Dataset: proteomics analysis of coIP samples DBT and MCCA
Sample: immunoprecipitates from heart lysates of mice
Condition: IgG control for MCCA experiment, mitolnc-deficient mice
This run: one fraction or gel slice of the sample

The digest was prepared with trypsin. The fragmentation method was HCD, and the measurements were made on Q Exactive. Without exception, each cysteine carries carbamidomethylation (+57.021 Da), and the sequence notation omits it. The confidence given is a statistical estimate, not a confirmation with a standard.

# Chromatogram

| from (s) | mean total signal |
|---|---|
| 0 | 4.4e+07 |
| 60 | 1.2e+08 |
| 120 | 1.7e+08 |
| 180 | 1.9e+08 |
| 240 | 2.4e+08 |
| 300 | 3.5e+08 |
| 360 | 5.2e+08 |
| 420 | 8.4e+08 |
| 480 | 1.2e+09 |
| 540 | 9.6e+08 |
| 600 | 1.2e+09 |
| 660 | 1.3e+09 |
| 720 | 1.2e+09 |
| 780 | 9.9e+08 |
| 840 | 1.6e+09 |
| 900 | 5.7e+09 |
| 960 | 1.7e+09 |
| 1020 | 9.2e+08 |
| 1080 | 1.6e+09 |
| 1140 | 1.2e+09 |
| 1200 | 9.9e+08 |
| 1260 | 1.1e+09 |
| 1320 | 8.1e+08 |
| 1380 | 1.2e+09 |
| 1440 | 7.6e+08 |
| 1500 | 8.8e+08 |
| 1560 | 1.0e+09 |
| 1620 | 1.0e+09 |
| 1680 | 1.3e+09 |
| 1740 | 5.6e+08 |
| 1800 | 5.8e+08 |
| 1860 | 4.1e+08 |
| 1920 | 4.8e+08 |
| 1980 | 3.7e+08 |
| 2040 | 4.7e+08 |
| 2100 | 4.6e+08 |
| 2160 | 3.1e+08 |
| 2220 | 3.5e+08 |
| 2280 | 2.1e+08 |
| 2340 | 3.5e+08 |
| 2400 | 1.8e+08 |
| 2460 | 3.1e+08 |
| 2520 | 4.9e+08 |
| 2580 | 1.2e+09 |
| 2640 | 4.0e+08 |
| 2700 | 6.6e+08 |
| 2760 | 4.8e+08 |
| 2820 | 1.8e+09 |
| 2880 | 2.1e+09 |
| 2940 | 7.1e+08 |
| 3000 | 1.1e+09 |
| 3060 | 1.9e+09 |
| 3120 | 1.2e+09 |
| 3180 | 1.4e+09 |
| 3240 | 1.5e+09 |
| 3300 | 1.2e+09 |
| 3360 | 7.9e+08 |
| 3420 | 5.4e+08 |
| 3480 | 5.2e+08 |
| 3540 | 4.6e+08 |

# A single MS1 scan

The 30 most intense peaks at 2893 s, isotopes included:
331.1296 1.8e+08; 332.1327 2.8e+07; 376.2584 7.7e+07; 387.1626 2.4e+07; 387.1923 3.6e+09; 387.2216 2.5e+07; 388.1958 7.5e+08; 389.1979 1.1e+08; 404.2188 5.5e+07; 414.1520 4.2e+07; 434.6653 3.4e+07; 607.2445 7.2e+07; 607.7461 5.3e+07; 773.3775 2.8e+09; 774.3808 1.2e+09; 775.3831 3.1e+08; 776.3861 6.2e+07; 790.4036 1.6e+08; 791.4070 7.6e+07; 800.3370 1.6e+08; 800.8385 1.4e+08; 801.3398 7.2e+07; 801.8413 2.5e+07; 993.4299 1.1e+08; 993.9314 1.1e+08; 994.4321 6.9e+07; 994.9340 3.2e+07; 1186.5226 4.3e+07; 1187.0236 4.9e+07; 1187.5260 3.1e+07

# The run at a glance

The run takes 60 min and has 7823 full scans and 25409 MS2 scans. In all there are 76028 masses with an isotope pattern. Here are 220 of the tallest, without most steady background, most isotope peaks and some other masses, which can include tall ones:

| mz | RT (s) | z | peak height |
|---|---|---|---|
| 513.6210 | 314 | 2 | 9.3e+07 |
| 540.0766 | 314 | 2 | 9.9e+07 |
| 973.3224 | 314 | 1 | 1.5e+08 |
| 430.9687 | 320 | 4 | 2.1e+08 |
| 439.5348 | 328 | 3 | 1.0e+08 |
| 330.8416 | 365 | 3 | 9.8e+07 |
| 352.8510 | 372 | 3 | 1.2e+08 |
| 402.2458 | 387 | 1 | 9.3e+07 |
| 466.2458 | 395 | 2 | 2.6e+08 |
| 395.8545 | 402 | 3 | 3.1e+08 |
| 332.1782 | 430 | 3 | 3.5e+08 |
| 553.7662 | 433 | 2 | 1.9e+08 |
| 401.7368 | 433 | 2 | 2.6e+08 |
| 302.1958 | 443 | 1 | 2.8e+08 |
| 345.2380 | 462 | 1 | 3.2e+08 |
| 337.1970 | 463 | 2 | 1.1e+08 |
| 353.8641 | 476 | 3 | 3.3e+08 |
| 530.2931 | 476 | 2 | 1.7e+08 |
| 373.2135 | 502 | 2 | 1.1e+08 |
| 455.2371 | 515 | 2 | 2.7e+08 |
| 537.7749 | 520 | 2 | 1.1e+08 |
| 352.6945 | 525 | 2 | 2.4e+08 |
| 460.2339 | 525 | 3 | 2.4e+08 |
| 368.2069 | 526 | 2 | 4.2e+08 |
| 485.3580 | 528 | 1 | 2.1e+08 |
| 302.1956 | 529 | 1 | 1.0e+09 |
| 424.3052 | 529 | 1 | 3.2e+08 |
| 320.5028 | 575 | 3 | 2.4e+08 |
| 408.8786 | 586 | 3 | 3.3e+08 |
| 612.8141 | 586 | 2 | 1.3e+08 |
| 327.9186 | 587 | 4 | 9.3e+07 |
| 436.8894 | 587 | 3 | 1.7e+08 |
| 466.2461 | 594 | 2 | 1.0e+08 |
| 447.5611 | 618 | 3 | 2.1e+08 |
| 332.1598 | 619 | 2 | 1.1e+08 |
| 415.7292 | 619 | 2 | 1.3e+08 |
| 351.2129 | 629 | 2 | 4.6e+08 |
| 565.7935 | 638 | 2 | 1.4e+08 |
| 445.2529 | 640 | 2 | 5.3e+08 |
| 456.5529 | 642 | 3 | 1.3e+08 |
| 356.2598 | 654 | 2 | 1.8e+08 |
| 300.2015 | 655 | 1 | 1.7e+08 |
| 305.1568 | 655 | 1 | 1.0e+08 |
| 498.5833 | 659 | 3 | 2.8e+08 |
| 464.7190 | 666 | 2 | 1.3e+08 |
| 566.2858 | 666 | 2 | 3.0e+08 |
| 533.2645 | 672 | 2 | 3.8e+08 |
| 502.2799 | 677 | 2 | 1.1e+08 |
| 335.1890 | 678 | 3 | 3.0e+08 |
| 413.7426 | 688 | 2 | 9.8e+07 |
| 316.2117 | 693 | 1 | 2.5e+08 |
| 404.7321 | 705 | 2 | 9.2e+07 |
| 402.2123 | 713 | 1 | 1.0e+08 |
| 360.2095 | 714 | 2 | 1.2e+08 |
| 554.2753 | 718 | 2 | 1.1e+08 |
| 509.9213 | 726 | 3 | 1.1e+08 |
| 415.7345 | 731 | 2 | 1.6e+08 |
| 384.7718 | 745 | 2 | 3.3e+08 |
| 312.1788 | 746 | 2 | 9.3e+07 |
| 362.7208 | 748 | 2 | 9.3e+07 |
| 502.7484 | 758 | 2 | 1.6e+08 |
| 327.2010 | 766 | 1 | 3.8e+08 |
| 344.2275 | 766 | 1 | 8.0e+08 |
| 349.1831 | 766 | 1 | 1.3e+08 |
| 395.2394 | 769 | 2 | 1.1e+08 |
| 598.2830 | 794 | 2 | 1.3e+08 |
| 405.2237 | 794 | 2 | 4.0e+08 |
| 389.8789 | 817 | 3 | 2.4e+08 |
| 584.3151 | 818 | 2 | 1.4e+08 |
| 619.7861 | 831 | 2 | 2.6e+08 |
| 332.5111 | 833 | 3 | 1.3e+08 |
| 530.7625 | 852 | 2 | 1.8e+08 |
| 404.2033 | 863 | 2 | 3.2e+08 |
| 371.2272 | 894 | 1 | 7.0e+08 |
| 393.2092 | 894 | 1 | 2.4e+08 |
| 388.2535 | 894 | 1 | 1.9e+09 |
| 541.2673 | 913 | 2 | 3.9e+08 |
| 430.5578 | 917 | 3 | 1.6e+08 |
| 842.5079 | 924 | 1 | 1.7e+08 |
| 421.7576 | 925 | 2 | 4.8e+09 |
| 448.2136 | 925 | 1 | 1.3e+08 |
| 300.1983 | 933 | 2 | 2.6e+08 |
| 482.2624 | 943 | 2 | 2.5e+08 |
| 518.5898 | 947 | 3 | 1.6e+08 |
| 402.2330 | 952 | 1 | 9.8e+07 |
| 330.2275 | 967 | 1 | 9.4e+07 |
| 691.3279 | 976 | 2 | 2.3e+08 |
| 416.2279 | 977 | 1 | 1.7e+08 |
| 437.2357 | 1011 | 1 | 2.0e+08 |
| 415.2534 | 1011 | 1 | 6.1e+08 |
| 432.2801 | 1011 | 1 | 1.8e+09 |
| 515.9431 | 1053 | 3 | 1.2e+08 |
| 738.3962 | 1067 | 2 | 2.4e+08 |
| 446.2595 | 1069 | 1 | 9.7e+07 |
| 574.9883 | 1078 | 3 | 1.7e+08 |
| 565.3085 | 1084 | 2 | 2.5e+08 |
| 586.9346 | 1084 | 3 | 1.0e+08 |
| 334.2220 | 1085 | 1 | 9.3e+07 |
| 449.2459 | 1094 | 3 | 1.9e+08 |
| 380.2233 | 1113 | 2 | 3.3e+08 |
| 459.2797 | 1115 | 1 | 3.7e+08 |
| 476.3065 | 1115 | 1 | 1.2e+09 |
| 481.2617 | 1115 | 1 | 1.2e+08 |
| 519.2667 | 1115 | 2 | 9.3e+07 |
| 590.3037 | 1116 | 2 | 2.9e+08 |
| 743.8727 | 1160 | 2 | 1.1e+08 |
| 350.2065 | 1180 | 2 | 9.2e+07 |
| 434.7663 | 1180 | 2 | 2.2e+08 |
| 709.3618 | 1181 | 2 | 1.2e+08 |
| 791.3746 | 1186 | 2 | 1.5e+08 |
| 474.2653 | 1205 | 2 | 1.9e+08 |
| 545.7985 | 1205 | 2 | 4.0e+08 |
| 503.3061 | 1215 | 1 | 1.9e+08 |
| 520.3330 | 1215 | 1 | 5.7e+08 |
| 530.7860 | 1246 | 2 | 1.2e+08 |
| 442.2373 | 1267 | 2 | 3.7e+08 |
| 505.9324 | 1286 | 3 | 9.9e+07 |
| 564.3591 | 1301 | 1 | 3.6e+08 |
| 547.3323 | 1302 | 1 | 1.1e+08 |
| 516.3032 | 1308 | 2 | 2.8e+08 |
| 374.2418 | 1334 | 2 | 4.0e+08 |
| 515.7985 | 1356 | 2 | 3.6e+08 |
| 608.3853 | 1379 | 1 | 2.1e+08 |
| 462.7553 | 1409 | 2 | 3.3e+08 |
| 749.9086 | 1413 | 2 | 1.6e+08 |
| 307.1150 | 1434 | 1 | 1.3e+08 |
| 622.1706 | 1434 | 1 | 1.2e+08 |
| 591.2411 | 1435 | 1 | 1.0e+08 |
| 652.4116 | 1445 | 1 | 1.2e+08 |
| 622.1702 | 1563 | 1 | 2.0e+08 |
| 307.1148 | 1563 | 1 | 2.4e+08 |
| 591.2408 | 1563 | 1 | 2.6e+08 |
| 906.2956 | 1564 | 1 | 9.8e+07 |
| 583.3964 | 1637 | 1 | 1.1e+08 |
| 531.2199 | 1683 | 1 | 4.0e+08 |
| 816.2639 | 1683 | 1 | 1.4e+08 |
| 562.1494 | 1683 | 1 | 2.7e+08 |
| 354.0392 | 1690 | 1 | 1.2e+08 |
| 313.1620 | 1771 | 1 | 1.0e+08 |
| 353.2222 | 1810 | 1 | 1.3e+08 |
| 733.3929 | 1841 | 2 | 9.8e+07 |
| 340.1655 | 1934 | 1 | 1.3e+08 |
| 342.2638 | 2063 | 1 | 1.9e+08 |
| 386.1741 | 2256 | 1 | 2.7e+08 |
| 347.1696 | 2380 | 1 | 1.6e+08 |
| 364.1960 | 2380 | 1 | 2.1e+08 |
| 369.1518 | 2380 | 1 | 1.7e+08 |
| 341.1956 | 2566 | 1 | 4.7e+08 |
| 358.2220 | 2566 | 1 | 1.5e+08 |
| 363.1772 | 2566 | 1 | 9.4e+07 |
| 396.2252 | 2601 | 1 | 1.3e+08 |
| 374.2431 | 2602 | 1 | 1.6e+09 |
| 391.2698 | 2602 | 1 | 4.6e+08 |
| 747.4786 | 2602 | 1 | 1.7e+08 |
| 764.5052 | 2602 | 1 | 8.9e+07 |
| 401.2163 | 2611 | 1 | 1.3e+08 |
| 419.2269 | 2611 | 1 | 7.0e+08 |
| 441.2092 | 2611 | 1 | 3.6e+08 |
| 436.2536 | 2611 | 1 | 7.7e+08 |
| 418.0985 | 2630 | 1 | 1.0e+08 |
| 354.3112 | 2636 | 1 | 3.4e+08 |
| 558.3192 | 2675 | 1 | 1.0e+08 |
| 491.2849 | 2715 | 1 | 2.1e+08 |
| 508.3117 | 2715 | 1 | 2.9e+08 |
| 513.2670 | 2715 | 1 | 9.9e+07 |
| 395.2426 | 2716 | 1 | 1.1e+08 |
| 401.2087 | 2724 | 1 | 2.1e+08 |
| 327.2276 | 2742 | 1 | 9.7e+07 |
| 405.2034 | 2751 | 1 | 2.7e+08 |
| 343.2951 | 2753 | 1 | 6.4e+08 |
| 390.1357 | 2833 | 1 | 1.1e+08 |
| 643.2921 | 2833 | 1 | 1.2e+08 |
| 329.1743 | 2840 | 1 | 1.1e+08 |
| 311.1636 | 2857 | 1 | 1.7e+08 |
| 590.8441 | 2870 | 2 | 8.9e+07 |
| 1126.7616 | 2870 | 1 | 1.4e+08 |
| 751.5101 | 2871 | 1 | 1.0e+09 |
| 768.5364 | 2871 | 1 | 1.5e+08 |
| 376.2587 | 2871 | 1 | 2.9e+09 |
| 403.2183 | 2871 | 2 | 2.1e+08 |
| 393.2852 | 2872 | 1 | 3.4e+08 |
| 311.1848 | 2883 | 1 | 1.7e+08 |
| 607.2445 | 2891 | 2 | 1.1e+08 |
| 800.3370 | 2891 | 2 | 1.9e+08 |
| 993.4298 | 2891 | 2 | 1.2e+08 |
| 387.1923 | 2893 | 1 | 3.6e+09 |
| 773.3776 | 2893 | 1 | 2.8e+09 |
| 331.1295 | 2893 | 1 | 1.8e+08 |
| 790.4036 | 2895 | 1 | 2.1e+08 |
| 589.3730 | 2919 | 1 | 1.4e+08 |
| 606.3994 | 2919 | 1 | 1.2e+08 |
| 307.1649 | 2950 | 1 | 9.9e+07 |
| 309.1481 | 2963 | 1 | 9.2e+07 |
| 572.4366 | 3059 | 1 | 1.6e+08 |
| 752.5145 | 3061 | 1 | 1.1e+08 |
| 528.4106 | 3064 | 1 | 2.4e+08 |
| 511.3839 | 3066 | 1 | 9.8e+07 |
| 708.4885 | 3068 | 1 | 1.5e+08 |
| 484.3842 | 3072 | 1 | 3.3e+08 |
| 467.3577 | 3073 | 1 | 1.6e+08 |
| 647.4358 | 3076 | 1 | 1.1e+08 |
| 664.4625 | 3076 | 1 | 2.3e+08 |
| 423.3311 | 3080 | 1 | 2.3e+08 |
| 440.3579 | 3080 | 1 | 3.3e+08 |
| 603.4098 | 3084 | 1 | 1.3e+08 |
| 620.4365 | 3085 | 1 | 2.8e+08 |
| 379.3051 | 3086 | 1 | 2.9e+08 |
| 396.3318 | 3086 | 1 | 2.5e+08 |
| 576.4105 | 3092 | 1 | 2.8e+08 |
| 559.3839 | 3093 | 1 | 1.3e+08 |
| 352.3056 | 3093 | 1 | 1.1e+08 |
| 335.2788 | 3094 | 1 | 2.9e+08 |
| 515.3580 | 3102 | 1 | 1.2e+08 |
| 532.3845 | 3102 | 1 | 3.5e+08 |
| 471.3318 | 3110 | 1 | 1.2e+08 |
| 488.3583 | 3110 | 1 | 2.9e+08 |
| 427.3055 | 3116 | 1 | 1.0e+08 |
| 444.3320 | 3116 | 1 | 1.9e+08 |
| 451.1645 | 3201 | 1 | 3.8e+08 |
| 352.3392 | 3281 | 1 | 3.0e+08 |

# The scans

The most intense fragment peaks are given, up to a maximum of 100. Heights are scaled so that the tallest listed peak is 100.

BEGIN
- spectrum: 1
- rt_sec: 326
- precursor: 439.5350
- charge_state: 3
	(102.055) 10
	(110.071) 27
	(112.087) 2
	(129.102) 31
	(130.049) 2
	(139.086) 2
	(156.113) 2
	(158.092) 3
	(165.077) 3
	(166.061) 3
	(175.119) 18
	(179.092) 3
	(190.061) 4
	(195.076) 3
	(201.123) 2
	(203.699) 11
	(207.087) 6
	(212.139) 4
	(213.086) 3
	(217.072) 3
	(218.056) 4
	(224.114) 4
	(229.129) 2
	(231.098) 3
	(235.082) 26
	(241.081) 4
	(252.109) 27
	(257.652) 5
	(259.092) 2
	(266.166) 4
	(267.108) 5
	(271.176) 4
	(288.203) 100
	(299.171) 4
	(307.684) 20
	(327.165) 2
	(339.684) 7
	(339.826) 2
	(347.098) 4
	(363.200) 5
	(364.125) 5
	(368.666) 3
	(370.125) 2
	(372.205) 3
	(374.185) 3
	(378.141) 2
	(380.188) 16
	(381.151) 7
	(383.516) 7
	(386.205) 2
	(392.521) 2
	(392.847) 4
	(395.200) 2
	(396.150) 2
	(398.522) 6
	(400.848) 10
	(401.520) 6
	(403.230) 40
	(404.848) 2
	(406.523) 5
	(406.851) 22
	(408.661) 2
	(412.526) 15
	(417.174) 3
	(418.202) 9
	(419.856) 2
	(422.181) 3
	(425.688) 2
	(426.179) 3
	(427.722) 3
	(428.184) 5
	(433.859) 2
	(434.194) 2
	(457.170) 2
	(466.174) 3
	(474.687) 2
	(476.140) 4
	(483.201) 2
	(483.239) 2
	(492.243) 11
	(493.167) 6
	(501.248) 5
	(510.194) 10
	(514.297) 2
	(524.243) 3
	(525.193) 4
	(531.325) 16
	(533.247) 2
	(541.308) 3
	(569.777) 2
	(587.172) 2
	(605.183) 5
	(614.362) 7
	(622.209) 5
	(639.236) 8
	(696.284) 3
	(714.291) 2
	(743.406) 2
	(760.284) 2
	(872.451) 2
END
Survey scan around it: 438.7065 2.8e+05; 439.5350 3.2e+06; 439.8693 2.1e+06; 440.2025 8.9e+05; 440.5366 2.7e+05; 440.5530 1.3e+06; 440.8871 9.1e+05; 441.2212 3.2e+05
Possible identities:
1. NHEEEM(ox)KDLR: 99%
Protein: Keratin, type I cytoskeletal 10 (KRT10, P13645, Homo sapiens) (or a close relative), a common contaminant
Labelled peaks: 102.06 [immonium E] | 110.07 [immonium H] | 112.09 [immonium R-NH3] | 158.09 [y1-NH3] | 175.12 [y1] | 224.11 [a2] | 231.10 [int. EE-CO] | 235.08 [b2-NH3] | 241.08 [int. EE-H2O] | 252.11 [b2] | 257.65 [y4-NH3(2+)] | 259.09 [int. EE] | 266.17 [y4(2+)] | 267.11 [int. HE] | 271.18 [y2-NH3] | 288.20 [y2] | 307.68 [y5-CH4SO(2+)] | 339.68 [y5(2+)] | 364.13 [b3-NH3] | 378.14 [int. HEE-H2O] | 381.15 [b3] | 386.21 [y3-NH3] | 395.20 [y6-H2O(2+)] | 396.15 [int. HEE] | 401.52 [y9(3+)] | 403.23 [y3] | 418.20 [p-CH4SO(3+)] | 433.86 [p-NH3(3+)] | 434.19 [p-NH3(3+)+i] | 493.17 [b4-NH3] | 501.25 [y8-CH4SO(2+)] | 510.19 [b4] | 514.30 [y4-NH3] | 524.24 [y8-H2O(2+)] | 525.19 [int. HEEE] | 531.33 [y4] | 533.25 [y8(2+)] | 614.36 [y5-CH4SO] | 622.21 [b5-NH3] | 639.24 [b5] | 743.41 [y6-CH4SO] | 872.45 [y7-CH4SO]

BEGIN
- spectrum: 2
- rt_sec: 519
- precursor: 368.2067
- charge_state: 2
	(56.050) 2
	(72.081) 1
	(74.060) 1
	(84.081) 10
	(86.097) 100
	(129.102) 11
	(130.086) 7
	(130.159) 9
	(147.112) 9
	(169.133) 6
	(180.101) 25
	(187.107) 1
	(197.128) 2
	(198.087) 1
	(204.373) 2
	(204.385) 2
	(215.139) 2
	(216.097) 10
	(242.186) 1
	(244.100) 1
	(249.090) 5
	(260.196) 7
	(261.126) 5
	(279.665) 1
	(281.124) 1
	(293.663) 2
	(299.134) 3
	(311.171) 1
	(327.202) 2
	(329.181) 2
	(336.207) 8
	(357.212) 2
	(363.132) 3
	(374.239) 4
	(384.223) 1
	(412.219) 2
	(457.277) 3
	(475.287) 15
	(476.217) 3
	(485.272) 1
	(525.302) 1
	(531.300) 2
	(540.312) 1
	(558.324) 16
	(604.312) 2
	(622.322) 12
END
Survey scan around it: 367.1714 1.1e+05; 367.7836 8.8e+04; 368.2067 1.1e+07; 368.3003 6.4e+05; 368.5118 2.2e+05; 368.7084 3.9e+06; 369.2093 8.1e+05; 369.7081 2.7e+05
Possible identities:
1. IM(ox)ASGIK: 95%
Protein: PR domain zinc finger protein 2 (Prdm2, A2A7B5)
Labelled peaks: 84.08 [immonium K-NH3] | 86.10 [immonium L/I] | 129.10 [y1-H2O] | 130.09 [y1-NH3] | 147.11 [y1] | 197.13 [b2-CH4SO] | 198.09 [int. ASG-H2O] | 216.10 [int. ASG] | 242.19 [y2-H2O] | 260.20 [y2] | 261.13 [b2] | 329.18 [int. ASGI] | 336.21 [p-CH4SO(2+)] | 363.13 [int. M(ox)ASG] | 412.22 [b5-CH4SO] | 457.28 [y5-H2O] | 475.29 [y5] | 476.22 [b5] | 525.30 [b6-CH4SO] | 558.32 [y6-CH4SO] | 604.31 [y6-H2O] | 622.32 [y6]

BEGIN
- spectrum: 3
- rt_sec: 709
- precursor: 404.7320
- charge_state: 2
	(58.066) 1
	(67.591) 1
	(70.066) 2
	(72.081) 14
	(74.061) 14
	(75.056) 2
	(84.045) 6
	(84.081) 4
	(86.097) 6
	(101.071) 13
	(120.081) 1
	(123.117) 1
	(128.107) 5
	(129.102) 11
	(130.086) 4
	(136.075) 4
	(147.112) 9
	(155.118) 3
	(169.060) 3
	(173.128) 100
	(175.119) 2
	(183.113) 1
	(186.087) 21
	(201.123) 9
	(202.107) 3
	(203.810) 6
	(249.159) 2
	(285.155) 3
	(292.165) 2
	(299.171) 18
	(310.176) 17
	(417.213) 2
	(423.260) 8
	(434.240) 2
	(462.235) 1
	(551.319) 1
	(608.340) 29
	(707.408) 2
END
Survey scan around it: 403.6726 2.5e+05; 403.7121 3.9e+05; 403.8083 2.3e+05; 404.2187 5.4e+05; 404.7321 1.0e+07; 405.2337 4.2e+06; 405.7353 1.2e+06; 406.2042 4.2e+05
Possible identities:
1. TVGQLYK: 99%
Protein: Myosin-9 (Myh9, Q8VDD5) (or a close relative)
Labelled peaks: 72.08 [immonium V] | 74.06 [a1] | 84.05 [immonium Q-NH3] | 84.08 [immonium K-NH3] | 86.10 [immonium L/I] | 101.07 [immonium Q] | 129.10 [y1-H2O] | 130.09 [y1-NH3] | 136.08 [immonium Y] | 147.11 [y1] | 173.13 [a2] | 183.11 [b2-H2O] | 186.09 [int. GQ] | 201.12 [b2] | 285.16 [int. VGQ] | 292.17 [y2-H2O] | 299.17 [int. GQL] | 310.18 [y2] | 423.26 [y3] | 462.24 [int. GQLY] | 551.32 [y4] | 608.34 [y5] | 707.41 [y6]

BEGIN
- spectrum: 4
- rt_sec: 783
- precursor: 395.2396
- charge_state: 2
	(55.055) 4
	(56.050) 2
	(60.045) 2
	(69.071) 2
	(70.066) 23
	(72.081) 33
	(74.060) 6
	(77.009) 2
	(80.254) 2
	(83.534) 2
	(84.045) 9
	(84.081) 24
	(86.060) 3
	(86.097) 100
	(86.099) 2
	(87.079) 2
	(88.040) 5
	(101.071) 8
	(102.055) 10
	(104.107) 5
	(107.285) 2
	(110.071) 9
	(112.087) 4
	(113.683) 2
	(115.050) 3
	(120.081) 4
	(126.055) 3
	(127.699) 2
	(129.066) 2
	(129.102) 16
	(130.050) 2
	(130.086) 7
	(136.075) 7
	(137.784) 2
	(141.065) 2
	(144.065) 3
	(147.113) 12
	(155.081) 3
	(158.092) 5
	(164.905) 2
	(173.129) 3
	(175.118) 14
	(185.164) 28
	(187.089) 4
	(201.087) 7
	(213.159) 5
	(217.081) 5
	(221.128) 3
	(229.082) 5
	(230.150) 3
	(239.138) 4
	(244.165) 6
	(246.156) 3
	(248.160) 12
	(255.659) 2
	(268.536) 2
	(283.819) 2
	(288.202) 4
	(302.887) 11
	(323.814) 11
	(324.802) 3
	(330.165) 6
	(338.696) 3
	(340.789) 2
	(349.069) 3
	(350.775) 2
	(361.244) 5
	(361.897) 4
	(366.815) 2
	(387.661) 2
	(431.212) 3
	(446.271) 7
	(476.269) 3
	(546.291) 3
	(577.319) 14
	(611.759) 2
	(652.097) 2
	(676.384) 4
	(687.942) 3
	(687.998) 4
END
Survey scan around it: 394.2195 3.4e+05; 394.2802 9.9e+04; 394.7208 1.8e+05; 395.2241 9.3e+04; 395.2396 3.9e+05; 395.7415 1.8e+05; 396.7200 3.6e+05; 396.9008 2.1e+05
Possible identities:
1. LVTDLTK: 98%
Protein: Albumin (ALB, P02769, Bos taurus), a common contaminant
Labelled peaks: 72.08 [immonium V] | 74.06 [immonium T] | 84.08 [immonium K-NH3] | 86.10 [immonium L/I] | 88.04 [immonium D] | 129.10 [y1-H2O] | 130.09 [y1-NH3] | 147.11 [y1] | 185.16 [a2] | 213.16 [b2] | 217.08 [int. TD] | 230.15 [y2-H2O] | 248.16 [y2] | 330.17 [int. TDL] | 338.70 [y6(2+)] | 361.24 [y3] | 431.21 [int. TDLT] | 476.27 [y4] | 577.32 [y5] | 676.38 [y6]

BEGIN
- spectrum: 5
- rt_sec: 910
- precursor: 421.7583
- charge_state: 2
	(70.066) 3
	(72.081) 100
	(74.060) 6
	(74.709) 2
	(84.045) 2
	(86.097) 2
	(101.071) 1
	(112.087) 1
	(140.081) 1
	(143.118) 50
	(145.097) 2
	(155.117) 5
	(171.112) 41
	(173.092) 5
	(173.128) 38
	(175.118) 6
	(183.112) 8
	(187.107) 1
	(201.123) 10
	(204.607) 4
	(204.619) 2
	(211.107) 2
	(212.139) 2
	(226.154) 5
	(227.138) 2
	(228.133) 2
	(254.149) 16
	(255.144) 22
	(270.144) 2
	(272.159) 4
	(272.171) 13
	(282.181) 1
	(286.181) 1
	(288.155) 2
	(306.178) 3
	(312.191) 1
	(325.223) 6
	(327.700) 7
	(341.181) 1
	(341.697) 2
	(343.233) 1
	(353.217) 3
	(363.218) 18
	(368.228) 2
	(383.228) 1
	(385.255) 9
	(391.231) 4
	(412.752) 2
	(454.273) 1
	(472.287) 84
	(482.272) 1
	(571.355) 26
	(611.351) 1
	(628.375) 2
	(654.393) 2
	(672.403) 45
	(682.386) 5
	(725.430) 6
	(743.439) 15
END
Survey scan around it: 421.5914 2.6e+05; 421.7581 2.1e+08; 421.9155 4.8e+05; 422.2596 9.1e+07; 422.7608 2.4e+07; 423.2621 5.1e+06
Possible identities:
1. VATVSLPR: 99%
Protein: Trypsin (P00761, Sus scrofa), a common contaminant
Labelled peaks: 70.07 [immonium P] | 72.08 [immonium V] | 74.06 [immonium T] | 86.10 [immonium L/I] | 112.09 [immonium R-NH3] | 143.12 [a2] | 145.10 [int. AT-CO] | 171.11 [b2] | 173.09 [int. AT] | 173.13 [int. TV-CO] | 175.12 [y1] | 183.11 [int. TV-H2O] | 187.11 [int. VS] | 201.12 [int. TV] | 228.13 [y4-NH3(2+)] | 254.15 [b3-H2O] | 255.14 [y2-NH3] | 270.14 [int. TVS-H2O] | 272.16 [b3] | 272.17 [y2] | 286.18 [y5(2+)] | 288.16 [int. TVS] | 327.70 [y6-H2O(2+)] | 353.22 [b4-H2O] | 363.22 [y7-H2O(2+)] | 368.23 [y3-NH3] | 385.26 [y3] | 412.75 [p-H2O(2+)] | 454.27 [y4-H2O] | 472.29 [y4] | 654.39 [y6-H2O] | 672.40 [y6] | 725.43 [y7-H2O] | 743.44 [y7]

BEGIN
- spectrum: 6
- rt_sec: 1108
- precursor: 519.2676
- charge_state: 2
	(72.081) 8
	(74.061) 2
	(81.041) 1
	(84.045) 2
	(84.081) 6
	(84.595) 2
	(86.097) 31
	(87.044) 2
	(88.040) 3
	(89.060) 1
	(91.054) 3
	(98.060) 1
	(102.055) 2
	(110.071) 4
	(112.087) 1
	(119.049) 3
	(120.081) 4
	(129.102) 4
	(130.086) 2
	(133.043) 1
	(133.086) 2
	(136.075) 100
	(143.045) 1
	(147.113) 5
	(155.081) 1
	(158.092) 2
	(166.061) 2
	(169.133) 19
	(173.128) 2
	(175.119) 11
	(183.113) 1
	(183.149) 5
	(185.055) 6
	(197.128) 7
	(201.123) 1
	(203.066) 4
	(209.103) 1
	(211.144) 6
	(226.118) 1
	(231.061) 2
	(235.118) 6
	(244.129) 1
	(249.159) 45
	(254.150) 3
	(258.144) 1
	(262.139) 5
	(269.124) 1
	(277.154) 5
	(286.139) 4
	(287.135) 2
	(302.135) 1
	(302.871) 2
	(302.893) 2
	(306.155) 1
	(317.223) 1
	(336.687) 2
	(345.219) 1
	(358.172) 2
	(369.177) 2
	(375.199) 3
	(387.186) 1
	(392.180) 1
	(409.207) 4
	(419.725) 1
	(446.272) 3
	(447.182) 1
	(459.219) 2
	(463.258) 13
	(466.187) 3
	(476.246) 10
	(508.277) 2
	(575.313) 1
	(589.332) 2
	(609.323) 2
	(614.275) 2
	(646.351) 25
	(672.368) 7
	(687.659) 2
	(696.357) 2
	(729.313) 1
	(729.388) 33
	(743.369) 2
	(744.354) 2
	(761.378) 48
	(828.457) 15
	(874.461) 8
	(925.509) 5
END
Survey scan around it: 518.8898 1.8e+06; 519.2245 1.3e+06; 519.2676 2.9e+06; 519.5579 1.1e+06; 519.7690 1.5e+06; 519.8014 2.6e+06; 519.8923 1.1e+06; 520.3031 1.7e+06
Possible identities:
1. YLDGLTAER: 99%
Protein: Keratin, type II cytoskeletal 2 epidermal (KRT2, P35908, Homo sapiens) (or a close relative), a common contaminant
Labelled peaks: 74.06 [immonium T] | 84.05 [immonium E-H2O] | 86.10 [immonium L/I] | 88.04 [immonium D] | 102.06 [immonium E] | 112.09 [immonium R-NH3] | 136.08 [immonium Y] | 158.09 [y1-NH3] | 175.12 [y1] | 249.16 [a2] | 277.15 [b2] | 286.14 [int. LDG] | 287.14 [y2-NH3] | 302.14 [int. TAE] | 358.17 [y3-NH3] | 375.20 [y3] | 387.19 [int. DGLT] | 392.18 [b3] | 459.22 [y4-NH3] | 476.25 [y4] | 589.33 [y5] | 646.35 [y6] | 743.37 [y7-H2O] | 744.35 [y7-NH3] | 761.38 [y7] | 874.46 [y8]
Apparently also in the isolation window: DDPHACYSTVFDK, charge 3, m/z 518.89; its peaks: 147.11 [y1] | 231.06 [b2] | 262.14 [y2] | 409.21 [y3] | 508.28 [y4] | 609.32 [y5] | 696.36 [y6]

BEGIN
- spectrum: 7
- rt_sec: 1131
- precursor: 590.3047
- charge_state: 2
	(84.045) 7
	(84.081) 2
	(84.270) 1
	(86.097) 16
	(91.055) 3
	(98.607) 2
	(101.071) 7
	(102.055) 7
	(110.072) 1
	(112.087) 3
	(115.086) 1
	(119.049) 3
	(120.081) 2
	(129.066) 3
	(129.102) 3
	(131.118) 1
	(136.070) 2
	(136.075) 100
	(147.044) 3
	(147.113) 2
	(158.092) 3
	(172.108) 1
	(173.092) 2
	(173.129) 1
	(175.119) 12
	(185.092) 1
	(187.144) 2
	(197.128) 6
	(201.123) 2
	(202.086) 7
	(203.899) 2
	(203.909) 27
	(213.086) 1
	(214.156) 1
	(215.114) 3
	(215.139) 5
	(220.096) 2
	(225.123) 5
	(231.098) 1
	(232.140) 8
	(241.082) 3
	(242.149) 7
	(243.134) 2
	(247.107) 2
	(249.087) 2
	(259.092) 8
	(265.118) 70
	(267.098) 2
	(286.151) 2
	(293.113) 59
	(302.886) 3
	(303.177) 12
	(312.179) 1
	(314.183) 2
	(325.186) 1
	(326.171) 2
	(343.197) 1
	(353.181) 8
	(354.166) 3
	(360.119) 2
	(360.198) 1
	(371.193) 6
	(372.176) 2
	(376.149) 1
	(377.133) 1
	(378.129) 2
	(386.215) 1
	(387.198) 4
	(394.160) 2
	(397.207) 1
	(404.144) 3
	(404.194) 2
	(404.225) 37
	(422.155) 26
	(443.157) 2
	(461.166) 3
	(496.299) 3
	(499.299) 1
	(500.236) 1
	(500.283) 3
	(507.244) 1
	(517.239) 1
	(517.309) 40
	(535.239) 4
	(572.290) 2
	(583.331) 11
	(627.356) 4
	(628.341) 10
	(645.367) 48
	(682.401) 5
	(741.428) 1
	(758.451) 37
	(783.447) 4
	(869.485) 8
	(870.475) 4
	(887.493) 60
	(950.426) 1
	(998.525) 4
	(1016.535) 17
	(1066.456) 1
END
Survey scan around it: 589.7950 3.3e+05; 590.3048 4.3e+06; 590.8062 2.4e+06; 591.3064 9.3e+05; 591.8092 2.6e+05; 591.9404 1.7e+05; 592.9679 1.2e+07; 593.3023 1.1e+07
Possible identities:
1. YEELQITAGR: 99%
Protein: Keratin, type II cytoskeletal 1 (KRT1, P04264, Homo sapiens) (or a close relative), a common contaminant
Labelled peaks: 84.05 [immonium E-H2O] | 86.10 [immonium L/I] | 101.07 [immonium Q] | 102.06 [immonium E] | 112.09 [immonium R-NH3] | 129.07 [int. AG] | 136.08 [immonium Y] | 158.09 [y1-NH3] | 173.09 [int. TA] | 175.12 [y1] | 187.14 [int. IT-CO] | 197.13 [int. IT-H2O] | 214.16 [int. LQ-CO] | 215.11 [y2-NH3] | 215.14 [int. IT] | 225.12 [int. EL-H2O] | 231.10 [int. EE-CO] | 232.14 [y2] | 241.08 [int. EE-H2O] | 242.15 [int. LQ] | 243.13 [int. EL] | 259.09 [int. EE] | 265.12 [a2] | 286.15 [y3-NH3] | 293.11 [b2] | 303.18 [y3] | 314.18 [y6-H2O(2+)] | 325.19 [int. QIT-H2O] | 343.20 [int. QIT] | 353.18 [int. ELQ-H2O] | 354.17 [int. EEL-H2O] | 371.19 [int. ELQ] | 372.18 [int. EEL] | 386.22 [y4-H2O] | 387.20 [y4-NH3] | 394.16 [a3] | 404.14 [b3-H2O] | 404.23 [y4] | 422.16 [b3] | 499.30 [y5-H2O] | 500.24 [int. EELQ] | 500.28 [y5-NH3] | 507.24 [a4] | 517.31 [y5] | 535.24 [b4] | 627.36 [y6-H2O] | 628.34 [y6-NH3] | 645.37 [y6] | 741.43 [y7-NH3] | 758.45 [y7] | 869.49 [y8-H2O] | 870.48 [y8-NH3] | 887.49 [y8] | 998.53 [y9-H2O] | 1016.54 [y9]

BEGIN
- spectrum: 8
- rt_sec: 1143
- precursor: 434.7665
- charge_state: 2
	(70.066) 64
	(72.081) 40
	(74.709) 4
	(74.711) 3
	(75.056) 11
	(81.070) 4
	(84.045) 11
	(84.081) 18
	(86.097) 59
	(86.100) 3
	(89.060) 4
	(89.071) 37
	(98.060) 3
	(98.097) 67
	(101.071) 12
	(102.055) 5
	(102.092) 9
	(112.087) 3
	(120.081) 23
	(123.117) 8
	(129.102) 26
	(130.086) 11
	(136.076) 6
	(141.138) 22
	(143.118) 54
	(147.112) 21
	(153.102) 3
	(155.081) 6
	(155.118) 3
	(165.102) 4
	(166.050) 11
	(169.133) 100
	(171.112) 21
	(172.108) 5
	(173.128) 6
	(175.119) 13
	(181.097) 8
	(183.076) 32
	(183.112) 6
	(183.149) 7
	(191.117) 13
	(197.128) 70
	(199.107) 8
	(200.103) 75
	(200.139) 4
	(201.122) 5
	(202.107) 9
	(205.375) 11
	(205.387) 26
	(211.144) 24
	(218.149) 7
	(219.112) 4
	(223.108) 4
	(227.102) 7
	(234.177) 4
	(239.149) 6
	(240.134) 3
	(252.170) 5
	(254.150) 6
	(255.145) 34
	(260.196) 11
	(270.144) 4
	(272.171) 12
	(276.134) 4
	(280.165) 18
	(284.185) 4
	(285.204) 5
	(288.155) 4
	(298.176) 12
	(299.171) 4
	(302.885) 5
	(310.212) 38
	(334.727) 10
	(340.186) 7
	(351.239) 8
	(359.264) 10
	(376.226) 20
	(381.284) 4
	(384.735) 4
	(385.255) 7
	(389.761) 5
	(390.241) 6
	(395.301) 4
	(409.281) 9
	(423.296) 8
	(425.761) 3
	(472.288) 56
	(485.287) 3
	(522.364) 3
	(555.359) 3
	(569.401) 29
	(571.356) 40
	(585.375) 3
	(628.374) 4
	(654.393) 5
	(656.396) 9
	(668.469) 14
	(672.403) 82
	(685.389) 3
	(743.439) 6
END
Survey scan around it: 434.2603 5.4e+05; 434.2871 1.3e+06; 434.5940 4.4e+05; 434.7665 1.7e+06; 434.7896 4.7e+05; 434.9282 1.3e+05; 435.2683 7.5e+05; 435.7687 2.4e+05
Possible identities:
1. LSPVISPR: 85%
Protein: Phosphodiesterase (Pde4d, F6QFD1)
Labelled peaks: 70.07 [immonium P] | 72.08 [immonium V] | 86.10 [immonium L/I] | 112.09 [immonium R-NH3] | 173.13 [a2] | 175.12 [y1] | 183.11 [b2-H2O] | 201.12 [b2] | 255.15 [y2-NH3] | 272.17 [y2] | 280.17 [b3-H2O] | 298.18 [b3] | 310.21 [int. PVI] | 425.76 [p-H2O(2+)] | 472.29 [y4] | 571.36 [y5]

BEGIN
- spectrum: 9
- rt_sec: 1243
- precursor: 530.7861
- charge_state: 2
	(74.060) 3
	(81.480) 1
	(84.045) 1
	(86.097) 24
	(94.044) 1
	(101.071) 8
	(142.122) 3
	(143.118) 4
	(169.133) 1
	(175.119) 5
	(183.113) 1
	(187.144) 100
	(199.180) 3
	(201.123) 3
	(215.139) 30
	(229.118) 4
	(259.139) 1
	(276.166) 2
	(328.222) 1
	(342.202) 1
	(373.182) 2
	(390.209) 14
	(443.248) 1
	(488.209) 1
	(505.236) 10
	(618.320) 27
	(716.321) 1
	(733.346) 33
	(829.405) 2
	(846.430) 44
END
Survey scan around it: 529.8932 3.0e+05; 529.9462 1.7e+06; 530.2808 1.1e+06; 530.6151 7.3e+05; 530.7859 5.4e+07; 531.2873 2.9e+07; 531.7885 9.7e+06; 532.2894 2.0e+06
Possible identities:
1. TLLDIDNTR: 99%
Protein: Keratin, type I cytoskeletal 9 (KRT9, P35527, Homo sapiens) (or a close relative), a common contaminant
Labelled peaks: 74.06 [a1] | 86.10 [immonium L/I] | 175.12 [y1] | 187.14 [a2] | 201.12 [int. LD-CO] | 215.14 [b2] | 229.12 [int. LD] | 259.14 [y2-NH3] | 276.17 [y2] | 328.22 [b3] | 342.20 [int. LLD] | 373.18 [y3-NH3] | 390.21 [y3] | 443.25 [b4] | 488.21 [y4-NH3] | 505.24 [y4] | 618.32 [y5] | 716.32 [y6-NH3] | 733.35 [y6] | 829.41 [y7-NH3] | 846.43 [y7]

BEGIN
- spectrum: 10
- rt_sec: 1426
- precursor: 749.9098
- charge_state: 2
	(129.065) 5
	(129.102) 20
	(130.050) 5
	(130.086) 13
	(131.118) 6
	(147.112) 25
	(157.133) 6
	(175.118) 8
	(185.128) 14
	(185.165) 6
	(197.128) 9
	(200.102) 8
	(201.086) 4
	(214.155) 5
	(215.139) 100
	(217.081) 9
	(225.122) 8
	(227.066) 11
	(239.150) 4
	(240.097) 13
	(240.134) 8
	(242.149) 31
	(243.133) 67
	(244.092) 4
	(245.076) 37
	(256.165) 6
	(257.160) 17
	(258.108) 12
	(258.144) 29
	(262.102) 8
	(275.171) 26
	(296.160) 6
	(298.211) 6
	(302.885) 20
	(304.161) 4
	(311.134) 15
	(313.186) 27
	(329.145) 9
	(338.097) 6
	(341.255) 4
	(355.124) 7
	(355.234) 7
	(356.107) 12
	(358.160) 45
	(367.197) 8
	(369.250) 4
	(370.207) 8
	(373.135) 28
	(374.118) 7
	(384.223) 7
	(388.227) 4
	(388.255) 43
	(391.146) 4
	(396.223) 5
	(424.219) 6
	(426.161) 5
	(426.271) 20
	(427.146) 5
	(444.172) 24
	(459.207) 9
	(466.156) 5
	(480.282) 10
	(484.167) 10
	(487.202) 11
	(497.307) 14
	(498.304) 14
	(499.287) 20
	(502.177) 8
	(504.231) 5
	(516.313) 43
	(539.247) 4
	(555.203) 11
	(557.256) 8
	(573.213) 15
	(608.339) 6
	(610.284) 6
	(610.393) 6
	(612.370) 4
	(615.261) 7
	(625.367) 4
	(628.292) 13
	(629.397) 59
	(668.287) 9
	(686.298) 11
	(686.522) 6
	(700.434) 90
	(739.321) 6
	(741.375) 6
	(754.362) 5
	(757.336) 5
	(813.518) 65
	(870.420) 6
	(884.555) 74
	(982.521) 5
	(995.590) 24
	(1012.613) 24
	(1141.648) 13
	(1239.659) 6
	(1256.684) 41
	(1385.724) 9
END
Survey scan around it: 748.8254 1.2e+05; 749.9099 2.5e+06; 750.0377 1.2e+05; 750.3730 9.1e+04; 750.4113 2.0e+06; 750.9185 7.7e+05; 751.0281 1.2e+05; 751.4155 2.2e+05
Possible identities:
1. IEDEQALALQLQK: 99%
Protein: Myosin-6 (Myh6, Q02566)
Labelled peaks: 129.10 [y1-H2O] | 130.09 [y1-NH3] | 147.11 [y1] | 157.13 [int. AL-CO] | 185.13 [int. AL] | 200.10 [int. QA] | 214.16 [int. LQ-CO] | 215.14 [a2] | 217.08 [int. ED-CO] | 225.12 [b2-H2O] | 227.07 [int. ED-H2O] | 240.10 [int. EQ-H2O] | 242.15 [int. LQ] | 243.13 [b2] | 245.08 [int. ED] | 256.17 [int. ALA] | 257.16 [y2-H2O] | 258.11 [int. EQ] | 258.14 [y2-NH3] | 275.17 [y2] | 298.21 [int. LAL] | 311.13 [int. EQA-H2O] | 313.19 [int. QAL] | 329.15 [int. EQA] | 355.12 [int. DEQ-H2O] | 355.23 [int. LQL] | 356.11 [int. EDE-H2O] | 358.16 [b3] | 369.25 [int. ALAL] | 370.21 [int. QLQ] | 373.14 [int. DEQ] | 374.12 [int. EDE] | 384.22 [int. QALA] | 388.26 [y3] | 426.27 [int. LALQ] | 444.17 [int. DEQA] | 459.21 [a4] | 487.20 [b4] | 498.30 [y4-H2O] | 499.29 [y4-NH3] | 502.18 [int. EDEQ] | 516.31 [y4] | 612.37 [y5-NH3] | 615.26 [b5] | 629.40 [y5] | 668.29 [b6-H2O] | 686.30 [b6] | 700.43 [y6] | 813.52 [y7] | 870.42 [b8] | 884.56 [y8] | 995.59 [y9-NH3] | 1012.61 [y9] | 1141.65 [y10] | 1239.66 [y11-NH3] | 1256.68 [y11] | 1385.72 [y12]

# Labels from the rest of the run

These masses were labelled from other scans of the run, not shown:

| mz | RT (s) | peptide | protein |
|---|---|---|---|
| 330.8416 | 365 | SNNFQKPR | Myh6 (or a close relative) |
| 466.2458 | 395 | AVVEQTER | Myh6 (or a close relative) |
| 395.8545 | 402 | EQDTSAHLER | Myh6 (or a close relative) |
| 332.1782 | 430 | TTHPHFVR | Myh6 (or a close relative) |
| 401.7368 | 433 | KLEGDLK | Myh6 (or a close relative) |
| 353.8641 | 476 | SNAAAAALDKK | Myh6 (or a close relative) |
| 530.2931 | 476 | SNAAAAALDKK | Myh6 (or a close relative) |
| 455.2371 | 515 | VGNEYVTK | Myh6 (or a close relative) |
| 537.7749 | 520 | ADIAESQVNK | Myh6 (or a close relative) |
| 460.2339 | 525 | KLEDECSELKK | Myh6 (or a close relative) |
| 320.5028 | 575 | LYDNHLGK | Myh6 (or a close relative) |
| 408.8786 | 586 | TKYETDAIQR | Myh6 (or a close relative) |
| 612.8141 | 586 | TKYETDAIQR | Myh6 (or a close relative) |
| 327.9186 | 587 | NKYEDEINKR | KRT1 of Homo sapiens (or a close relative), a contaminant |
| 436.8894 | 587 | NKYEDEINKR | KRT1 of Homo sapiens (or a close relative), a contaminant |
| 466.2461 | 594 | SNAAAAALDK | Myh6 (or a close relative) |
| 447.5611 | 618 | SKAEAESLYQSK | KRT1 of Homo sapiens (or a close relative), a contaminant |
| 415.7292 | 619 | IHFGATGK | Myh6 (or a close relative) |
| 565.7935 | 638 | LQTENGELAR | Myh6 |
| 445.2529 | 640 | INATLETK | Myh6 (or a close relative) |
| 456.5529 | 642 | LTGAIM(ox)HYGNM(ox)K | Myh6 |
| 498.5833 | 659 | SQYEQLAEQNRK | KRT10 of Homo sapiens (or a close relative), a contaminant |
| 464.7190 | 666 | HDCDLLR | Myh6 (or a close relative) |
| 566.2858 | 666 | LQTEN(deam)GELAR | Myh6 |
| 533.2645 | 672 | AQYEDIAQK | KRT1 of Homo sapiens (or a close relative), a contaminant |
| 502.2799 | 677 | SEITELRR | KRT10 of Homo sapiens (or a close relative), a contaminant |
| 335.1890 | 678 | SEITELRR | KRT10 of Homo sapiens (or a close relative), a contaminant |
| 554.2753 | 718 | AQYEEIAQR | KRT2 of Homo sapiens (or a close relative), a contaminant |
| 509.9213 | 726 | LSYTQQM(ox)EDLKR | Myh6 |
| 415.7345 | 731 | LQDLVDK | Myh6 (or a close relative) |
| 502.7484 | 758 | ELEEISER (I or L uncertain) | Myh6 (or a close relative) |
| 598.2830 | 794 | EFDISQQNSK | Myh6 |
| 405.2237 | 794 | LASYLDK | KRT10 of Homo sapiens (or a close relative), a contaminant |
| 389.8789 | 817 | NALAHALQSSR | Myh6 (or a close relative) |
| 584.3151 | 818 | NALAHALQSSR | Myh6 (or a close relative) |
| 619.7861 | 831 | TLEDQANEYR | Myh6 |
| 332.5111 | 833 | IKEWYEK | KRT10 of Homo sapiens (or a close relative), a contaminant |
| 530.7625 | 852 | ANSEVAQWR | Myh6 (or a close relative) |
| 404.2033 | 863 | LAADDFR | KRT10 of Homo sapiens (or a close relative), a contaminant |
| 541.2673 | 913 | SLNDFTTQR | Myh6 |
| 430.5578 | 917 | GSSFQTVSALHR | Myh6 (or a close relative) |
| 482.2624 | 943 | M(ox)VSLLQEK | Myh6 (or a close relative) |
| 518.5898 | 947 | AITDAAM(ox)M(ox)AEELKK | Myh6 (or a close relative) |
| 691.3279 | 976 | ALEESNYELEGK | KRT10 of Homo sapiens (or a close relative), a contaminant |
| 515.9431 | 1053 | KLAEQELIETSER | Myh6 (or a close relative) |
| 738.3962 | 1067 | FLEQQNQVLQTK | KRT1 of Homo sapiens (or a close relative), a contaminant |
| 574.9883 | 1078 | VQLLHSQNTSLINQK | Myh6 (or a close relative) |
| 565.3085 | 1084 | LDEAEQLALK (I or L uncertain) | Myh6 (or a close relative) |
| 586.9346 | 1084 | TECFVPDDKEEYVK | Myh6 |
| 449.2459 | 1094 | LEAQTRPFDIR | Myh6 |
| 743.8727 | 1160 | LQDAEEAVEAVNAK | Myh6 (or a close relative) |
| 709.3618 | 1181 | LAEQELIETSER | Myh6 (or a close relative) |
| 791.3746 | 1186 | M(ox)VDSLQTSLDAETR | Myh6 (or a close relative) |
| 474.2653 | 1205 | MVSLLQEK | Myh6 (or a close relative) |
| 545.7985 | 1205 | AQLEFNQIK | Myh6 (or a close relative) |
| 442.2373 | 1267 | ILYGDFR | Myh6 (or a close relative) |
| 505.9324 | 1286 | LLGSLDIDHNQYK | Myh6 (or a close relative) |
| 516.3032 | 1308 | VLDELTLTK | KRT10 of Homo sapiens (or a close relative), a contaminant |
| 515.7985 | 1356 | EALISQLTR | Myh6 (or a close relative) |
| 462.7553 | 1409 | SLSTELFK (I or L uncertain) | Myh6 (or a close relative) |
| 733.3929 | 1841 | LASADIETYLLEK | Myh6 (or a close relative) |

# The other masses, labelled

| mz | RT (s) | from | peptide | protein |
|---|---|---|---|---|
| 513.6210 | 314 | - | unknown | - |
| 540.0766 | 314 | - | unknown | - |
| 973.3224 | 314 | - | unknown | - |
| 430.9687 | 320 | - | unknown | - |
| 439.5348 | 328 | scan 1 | NHEEEM(ox)KDLR | KRT10 of Homo sapiens (or a close relative), a contaminant |
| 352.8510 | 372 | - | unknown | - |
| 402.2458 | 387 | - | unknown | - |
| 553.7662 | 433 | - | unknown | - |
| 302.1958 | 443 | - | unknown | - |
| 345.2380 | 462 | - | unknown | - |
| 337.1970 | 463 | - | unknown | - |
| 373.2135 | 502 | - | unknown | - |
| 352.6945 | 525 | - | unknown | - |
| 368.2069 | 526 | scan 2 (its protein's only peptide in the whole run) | IM(ox)ASGIK | Prdm2 (rests on one peptide) |
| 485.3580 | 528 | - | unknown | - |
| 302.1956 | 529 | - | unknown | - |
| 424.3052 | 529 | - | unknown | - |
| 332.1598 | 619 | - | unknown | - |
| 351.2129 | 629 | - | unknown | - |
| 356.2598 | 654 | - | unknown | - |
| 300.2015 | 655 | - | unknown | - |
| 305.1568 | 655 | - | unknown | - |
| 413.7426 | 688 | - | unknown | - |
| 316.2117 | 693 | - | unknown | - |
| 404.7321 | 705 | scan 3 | TVGQLYK | Myh9 (or a close relative) |
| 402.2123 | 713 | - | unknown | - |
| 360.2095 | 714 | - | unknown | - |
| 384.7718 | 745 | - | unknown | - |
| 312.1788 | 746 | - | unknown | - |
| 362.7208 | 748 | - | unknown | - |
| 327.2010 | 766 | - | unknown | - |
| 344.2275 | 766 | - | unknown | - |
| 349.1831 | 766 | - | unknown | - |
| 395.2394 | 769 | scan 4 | LVTDLTK | ALB of Bos taurus, a contaminant |
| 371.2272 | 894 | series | probably a PEG-type polymer or detergent, one of a series with steps of C2H4O | - |
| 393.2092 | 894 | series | probably a PEG-type polymer or detergent, one of a series with steps of C2H4O | - |
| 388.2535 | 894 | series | probably a PEG-type polymer or detergent, one of a series with steps of C2H4O | - |
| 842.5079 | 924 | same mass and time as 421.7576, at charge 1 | VATVSLPR | Trypsin (P00761) of Sus scrofa, a contaminant |
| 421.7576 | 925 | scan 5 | VATVSLPR | Trypsin (P00761) of Sus scrofa, a contaminant |
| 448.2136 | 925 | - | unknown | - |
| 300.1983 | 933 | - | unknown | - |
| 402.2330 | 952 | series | probably a PEG-type polymer or detergent, one of a series with steps of C2H4O | - |
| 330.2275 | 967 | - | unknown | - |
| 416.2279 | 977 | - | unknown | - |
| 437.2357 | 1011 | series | probably a PEG-type polymer or detergent, one of a series with steps of C2H4O | - |
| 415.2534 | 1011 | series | probably a PEG-type polymer or detergent, one of a series with steps of C2H4O | - |
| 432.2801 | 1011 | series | probably a PEG-type polymer or detergent, one of a series with steps of C2H4O | - |
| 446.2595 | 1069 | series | probably a PEG-type polymer or detergent, one of a series with steps of C2H4O | - |
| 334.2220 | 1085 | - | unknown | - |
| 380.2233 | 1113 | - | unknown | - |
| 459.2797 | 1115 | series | probably a PEG-type polymer or detergent, one of a series with steps of C2H4O | - |
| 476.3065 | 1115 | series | probably a PEG-type polymer or detergent, one of a series with steps of C2H4O | - |
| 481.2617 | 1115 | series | probably a PEG-type polymer or detergent, one of a series with steps of C2H4O | - |
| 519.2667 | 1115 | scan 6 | YLDGLTAER | KRT2 of Homo sapiens (or a close relative), a contaminant |
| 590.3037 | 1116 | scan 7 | YEELQITAGR | KRT1 of Homo sapiens (or a close relative), a contaminant |
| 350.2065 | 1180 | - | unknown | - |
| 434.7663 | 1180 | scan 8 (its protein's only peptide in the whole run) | LSPVISPR | Pde4d (rests on one peptide) |
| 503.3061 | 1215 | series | probably a PEG-type polymer or detergent, one of a series with steps of C2H4O | - |
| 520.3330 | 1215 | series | probably a PEG-type polymer or detergent, one of a series with steps of C2H4O | - |
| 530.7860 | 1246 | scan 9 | TLLDIDNTR | KRT9 of Homo sapiens (or a close relative), a contaminant |
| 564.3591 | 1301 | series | probably a PEG-type polymer or detergent, one of a series with steps of C2H4O | - |
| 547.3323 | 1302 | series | probably a PEG-type polymer or detergent, one of a series with steps of C2H4O | - |
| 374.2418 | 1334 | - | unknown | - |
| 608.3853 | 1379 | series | probably a PEG-type polymer or detergent, one of a series with steps of C2H4O | - |
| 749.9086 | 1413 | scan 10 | IEDEQALALQLQK | Myh6 |
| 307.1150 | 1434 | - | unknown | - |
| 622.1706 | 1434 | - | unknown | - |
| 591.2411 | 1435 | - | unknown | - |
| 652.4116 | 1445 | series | probably a PEG-type polymer or detergent, one of a series with steps of C2H4O | - |
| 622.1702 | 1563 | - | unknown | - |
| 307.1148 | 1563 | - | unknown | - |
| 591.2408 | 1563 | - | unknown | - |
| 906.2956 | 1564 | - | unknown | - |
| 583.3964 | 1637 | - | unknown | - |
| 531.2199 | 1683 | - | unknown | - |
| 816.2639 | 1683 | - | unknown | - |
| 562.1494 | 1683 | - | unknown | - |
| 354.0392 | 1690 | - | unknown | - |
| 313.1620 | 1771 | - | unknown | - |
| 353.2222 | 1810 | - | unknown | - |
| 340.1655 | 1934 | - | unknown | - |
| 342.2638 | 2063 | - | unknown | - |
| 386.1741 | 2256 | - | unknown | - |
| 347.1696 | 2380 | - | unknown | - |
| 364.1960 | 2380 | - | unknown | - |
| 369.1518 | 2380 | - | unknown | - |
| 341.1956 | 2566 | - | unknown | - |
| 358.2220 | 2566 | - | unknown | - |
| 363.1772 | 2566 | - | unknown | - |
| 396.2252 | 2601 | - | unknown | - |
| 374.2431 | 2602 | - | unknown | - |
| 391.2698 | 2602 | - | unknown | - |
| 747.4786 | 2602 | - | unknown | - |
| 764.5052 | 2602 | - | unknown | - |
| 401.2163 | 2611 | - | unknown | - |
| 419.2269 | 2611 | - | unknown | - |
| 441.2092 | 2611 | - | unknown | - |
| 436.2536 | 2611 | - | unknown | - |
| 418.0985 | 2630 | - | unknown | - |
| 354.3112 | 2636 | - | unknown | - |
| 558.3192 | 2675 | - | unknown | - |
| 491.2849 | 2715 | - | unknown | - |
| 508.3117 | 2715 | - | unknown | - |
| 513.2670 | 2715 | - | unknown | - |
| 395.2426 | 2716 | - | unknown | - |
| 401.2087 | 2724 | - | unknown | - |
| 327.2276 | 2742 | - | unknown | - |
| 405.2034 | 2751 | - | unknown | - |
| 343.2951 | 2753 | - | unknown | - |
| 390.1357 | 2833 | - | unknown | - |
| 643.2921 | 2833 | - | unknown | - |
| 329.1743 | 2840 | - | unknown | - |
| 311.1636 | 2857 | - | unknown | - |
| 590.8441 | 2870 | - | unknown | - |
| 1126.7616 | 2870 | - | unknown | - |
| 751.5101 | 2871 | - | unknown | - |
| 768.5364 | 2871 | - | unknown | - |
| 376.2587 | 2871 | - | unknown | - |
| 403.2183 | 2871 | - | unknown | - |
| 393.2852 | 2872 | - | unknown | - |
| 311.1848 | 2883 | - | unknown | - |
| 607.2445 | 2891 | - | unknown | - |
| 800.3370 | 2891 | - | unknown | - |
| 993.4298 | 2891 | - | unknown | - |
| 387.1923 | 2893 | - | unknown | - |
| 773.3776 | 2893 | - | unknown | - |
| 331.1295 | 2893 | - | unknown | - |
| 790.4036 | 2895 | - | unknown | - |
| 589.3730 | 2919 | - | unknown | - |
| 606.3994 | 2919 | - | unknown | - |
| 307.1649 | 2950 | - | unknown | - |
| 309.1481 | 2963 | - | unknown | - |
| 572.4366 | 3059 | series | probably a PEG-type polymer or detergent, one of a series with steps of C2H4O | - |
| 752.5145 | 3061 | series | probably a PEG-type polymer or detergent, one of a series with steps of C2H4O | - |
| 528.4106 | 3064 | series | probably a PEG-type polymer or detergent, one of a series with steps of C2H4O | - |
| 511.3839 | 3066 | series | probably a PEG-type polymer or detergent, one of a series with steps of C2H4O | - |
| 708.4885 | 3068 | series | probably a PEG-type polymer or detergent, one of a series with steps of C2H4O | - |
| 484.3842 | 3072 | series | probably a PEG-type polymer or detergent, one of a series with steps of C2H4O | - |
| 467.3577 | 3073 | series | probably a PEG-type polymer or detergent, one of a series with steps of C2H4O | - |
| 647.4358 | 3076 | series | probably a PEG-type polymer or detergent, one of a series with steps of C2H4O | - |
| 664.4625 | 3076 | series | probably a PEG-type polymer or detergent, one of a series with steps of C2H4O | - |
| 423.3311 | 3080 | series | probably a PEG-type polymer or detergent, one of a series with steps of C2H4O | - |
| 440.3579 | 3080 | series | probably a PEG-type polymer or detergent, one of a series with steps of C2H4O | - |
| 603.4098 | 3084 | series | probably a PEG-type polymer or detergent, one of a series with steps of C2H4O | - |
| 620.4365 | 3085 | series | probably a PEG-type polymer or detergent, one of a series with steps of C2H4O | - |
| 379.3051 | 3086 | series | probably a PEG-type polymer or detergent, one of a series with steps of C2H4O | - |
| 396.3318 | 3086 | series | probably a PEG-type polymer or detergent, one of a series with steps of C2H4O | - |
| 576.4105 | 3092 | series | probably a PEG-type polymer or detergent, one of a series with steps of C2H4O | - |
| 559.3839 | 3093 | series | probably a PEG-type polymer or detergent, one of a series with steps of C2H4O | - |
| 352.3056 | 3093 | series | probably a PEG-type polymer or detergent, one of a series with steps of C2H4O | - |
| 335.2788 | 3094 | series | probably a PEG-type polymer or detergent, one of a series with steps of C2H4O | - |
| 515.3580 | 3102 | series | probably a PEG-type polymer or detergent, one of a series with steps of C2H4O | - |
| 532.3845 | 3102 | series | probably a PEG-type polymer or detergent, one of a series with steps of C2H4O | - |
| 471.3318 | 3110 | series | probably a PEG-type polymer or detergent, one of a series with steps of C2H4O | - |
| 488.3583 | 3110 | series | probably a PEG-type polymer or detergent, one of a series with steps of C2H4O | - |
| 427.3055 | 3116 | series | probably a PEG-type polymer or detergent, one of a series with steps of C2H4O | - |
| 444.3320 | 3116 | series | probably a PEG-type polymer or detergent, one of a series with steps of C2H4O | - |
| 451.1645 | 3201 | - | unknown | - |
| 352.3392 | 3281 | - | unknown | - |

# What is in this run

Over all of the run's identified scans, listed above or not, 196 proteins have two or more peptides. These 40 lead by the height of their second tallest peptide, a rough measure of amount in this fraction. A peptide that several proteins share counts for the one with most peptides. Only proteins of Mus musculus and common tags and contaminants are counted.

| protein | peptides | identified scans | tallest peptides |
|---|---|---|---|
| Myosin-6 (Myh6, Q02566) | 228 | 1240 | 5.8e+08 5.3e+08 4.0e+08 |
| Keratin, type I cytoskeletal 10 (KRT10, P13645, Homo sapiens), a common contaminant | 47 | 160 | 4.0e+08 3.2e+08 3.0e+08 |
| Keratin, type II cytoskeletal 1 (KRT1, P04264, Homo sapiens), a common contaminant | 59 | 218 | 3.8e+08 2.9e+08 2.6e+08 |
| Keratin, type II cytoskeletal 2 epidermal (KRT2, P35908, Homo sapiens), a common contaminant | 48 | 113 | 1.7e+08 1.2e+08 1.1e+08 |
| Albumin (ALB, P02769, Bos taurus), a common contaminant | 43 | 98 | 1.1e+08 8.4e+07 5.9e+07 |
| Keratin, type I cytoskeletal 9 (KRT9, P35527, Homo sapiens), a common contaminant | 34 | 98 | 1.2e+08 6.3e+07 4.2e+07 |
| ATP-dependent RNA helicase A (Dhx9, O70133) | 63 | 152 | 8.0e+07 5.6e+07 5.1e+07 |
| Myosin-9 (Myh9, Q8VDD5) | 139 | 284 | 9.2e+07 5.1e+07 4.6e+07 |
| Myosin-11 (Myh11, O08638) | 113 | 217 | 4.7e+07 4.0e+07 3.6e+07 |
| Collagen alpha-1(VI) chain (Col6a1, Q04857) | 20 | 35 | 4.4e+07 3.6e+07 1.8e+07 |
| ADP/ATP translocase 1 (Slc25a4, P48962) | 21 | 30 | 7.0e+07 3.5e+07 3.1e+07 |
| Actin, alpha cardiac muscle 1 (Actc1, P68033) (or a close relative) | 13 | 22 | 7.5e+07 3.2e+07 2.0e+07 |
| Glycogen debranching enzyme (Agl, F8VPN4) | 70 | 123 | 3.1e+07 2.8e+07 2.6e+07 |
| Collagen alpha-3(VI) chain (Col6a3, E9PWQ3) | 92 | 153 | 3.0e+07 2.7e+07 2.7e+07 |
| Sarcoplasmic/endoplasmic reticulum calcium ATPase 2 (Atp2a2, O55143) | 45 | 88 | 2.9e+07 2.7e+07 1.7e+07 |
| ATP synthase F(1) complex subunit alpha, mitochondrial (Atp5f1a, Q03265) | 26 | 45 | 2.9e+07 2.7e+07 2.6e+07 |
| Collagen alpha-2(VI) chain (Col6a2, Q02788) | 24 | 32 | 2.8e+07 2.4e+07 1.9e+07 |
| Keratin, type II cytoskeletal 5 (KRT5, P13647, Homo sapiens), a common contaminant | 26 | 35 | 2.7e+07 2.2e+07 2.2e+07 |
| Keratin, type I cytoskeletal 14 (KRT14, P02533, Homo sapiens), a common contaminant | 21 | 32 | 2.0e+07 1.8e+07 1.2e+07 |
| Immunoglobulin heavy constant gamma 2A (Ighg2a, P01865) (or a close relative) | 9 | 21 | 2.3e+07 1.3e+07 4.9e+06 |
| Laminin subunit beta-2 (Lamb2, Q61292) | 51 | 73 | 1.6e+07 1.1e+07 1.1e+07 |
| Isocitrate dehydrogenase [NADP], mitochondrial (Idh2, P54071) | 16 | 19 | 1.2e+07 1.1e+07 4.3e+06 |
| IgE L chain kappa (A0A0D5ZY64) | 6 | 7 | 1.3e+07 1.1e+07 1.7e+06 |
| Nidogen-1 (Nid1, P10493) | 31 | 45 | 1.3e+07 1.0e+07 9.7e+06 |
| Trifunctional enzyme subunit alpha, mitochondrial (Hadha, Q8BMS1) | 24 | 34 | 1.1e+07 1.0e+07 8.3e+06 |
| Glyceraldehyde-3-phosphate dehydrogenase (Gapdh, P16858) | 9 | 9 | 1.0e+07 9.6e+06 1.9e+06 |
| Myomesin 2 (Myom2, Q14BI5) | 48 | 64 | 1.3e+07 9.3e+06 7.9e+06 |
| Myomesin-1 (Myom1, Q62234) | 46 | 59 | 9.8e+06 9.3e+06 8.6e+06 |
| ATP synthase F(1) complex catalytic subunit beta, mitochondrial (Atp5f1b, P56480) | 20 | 35 | 1.0e+07 9.0e+06 6.4e+06 |
| Glycogen phosphorylase, muscle form (Pygm, Q9WUB3) | 24 | 31 | 1.3e+07 8.8e+06 6.3e+06 |
| Desmin (Des, P31001) | 20 | 26 | 1.3e+07 8.4e+06 7.2e+06 |
| Laminin subunit gamma-1 (Lamc1, P02468) | 30 | 38 | 9.2e+06 7.9e+06 7.7e+06 |
| Myosin-binding protein C, cardiac-type (Mybpc3, O70468) | 37 | 44 | 7.9e+06 6.8e+06 6.7e+06 |
| Laminin subunit beta-1 (Lamb1, P02469) | 38 | 43 | 7.3e+06 6.2e+06 6.1e+06 |
| Trypsin (P00761, Sus scrofa), a common contaminant | 8 | 78 | 4.8e+09 5.9e+06 4.5e+06 |
| Stress-70 protein, mitochondrial (Hspa9, P38647) | 17 | 22 | 6.9e+06 5.7e+06 4.4e+06 |
| 3-ketoacyl-CoA thiolase, mitochondrial (Acaa2, Q8BWT1) | 10 | 15 | 6.3e+06 5.7e+06 3.0e+06 |
| NAD(P) transhydrogenase, mitochondrial (Nnt, Q61941) | 24 | 26 | 7.0e+06 5.6e+06 5.2e+06 |
| Albumin (Alb, P07724) | 11 | 12 | 5.2e+06 5.1e+06 4.9e+06 |
| Basement membrane-specific heparan sulfate proteoglycan core protein (Hspg2, Q05793) | 36 | 39 | 1.1e+07 5.0e+06 3.8e+06 |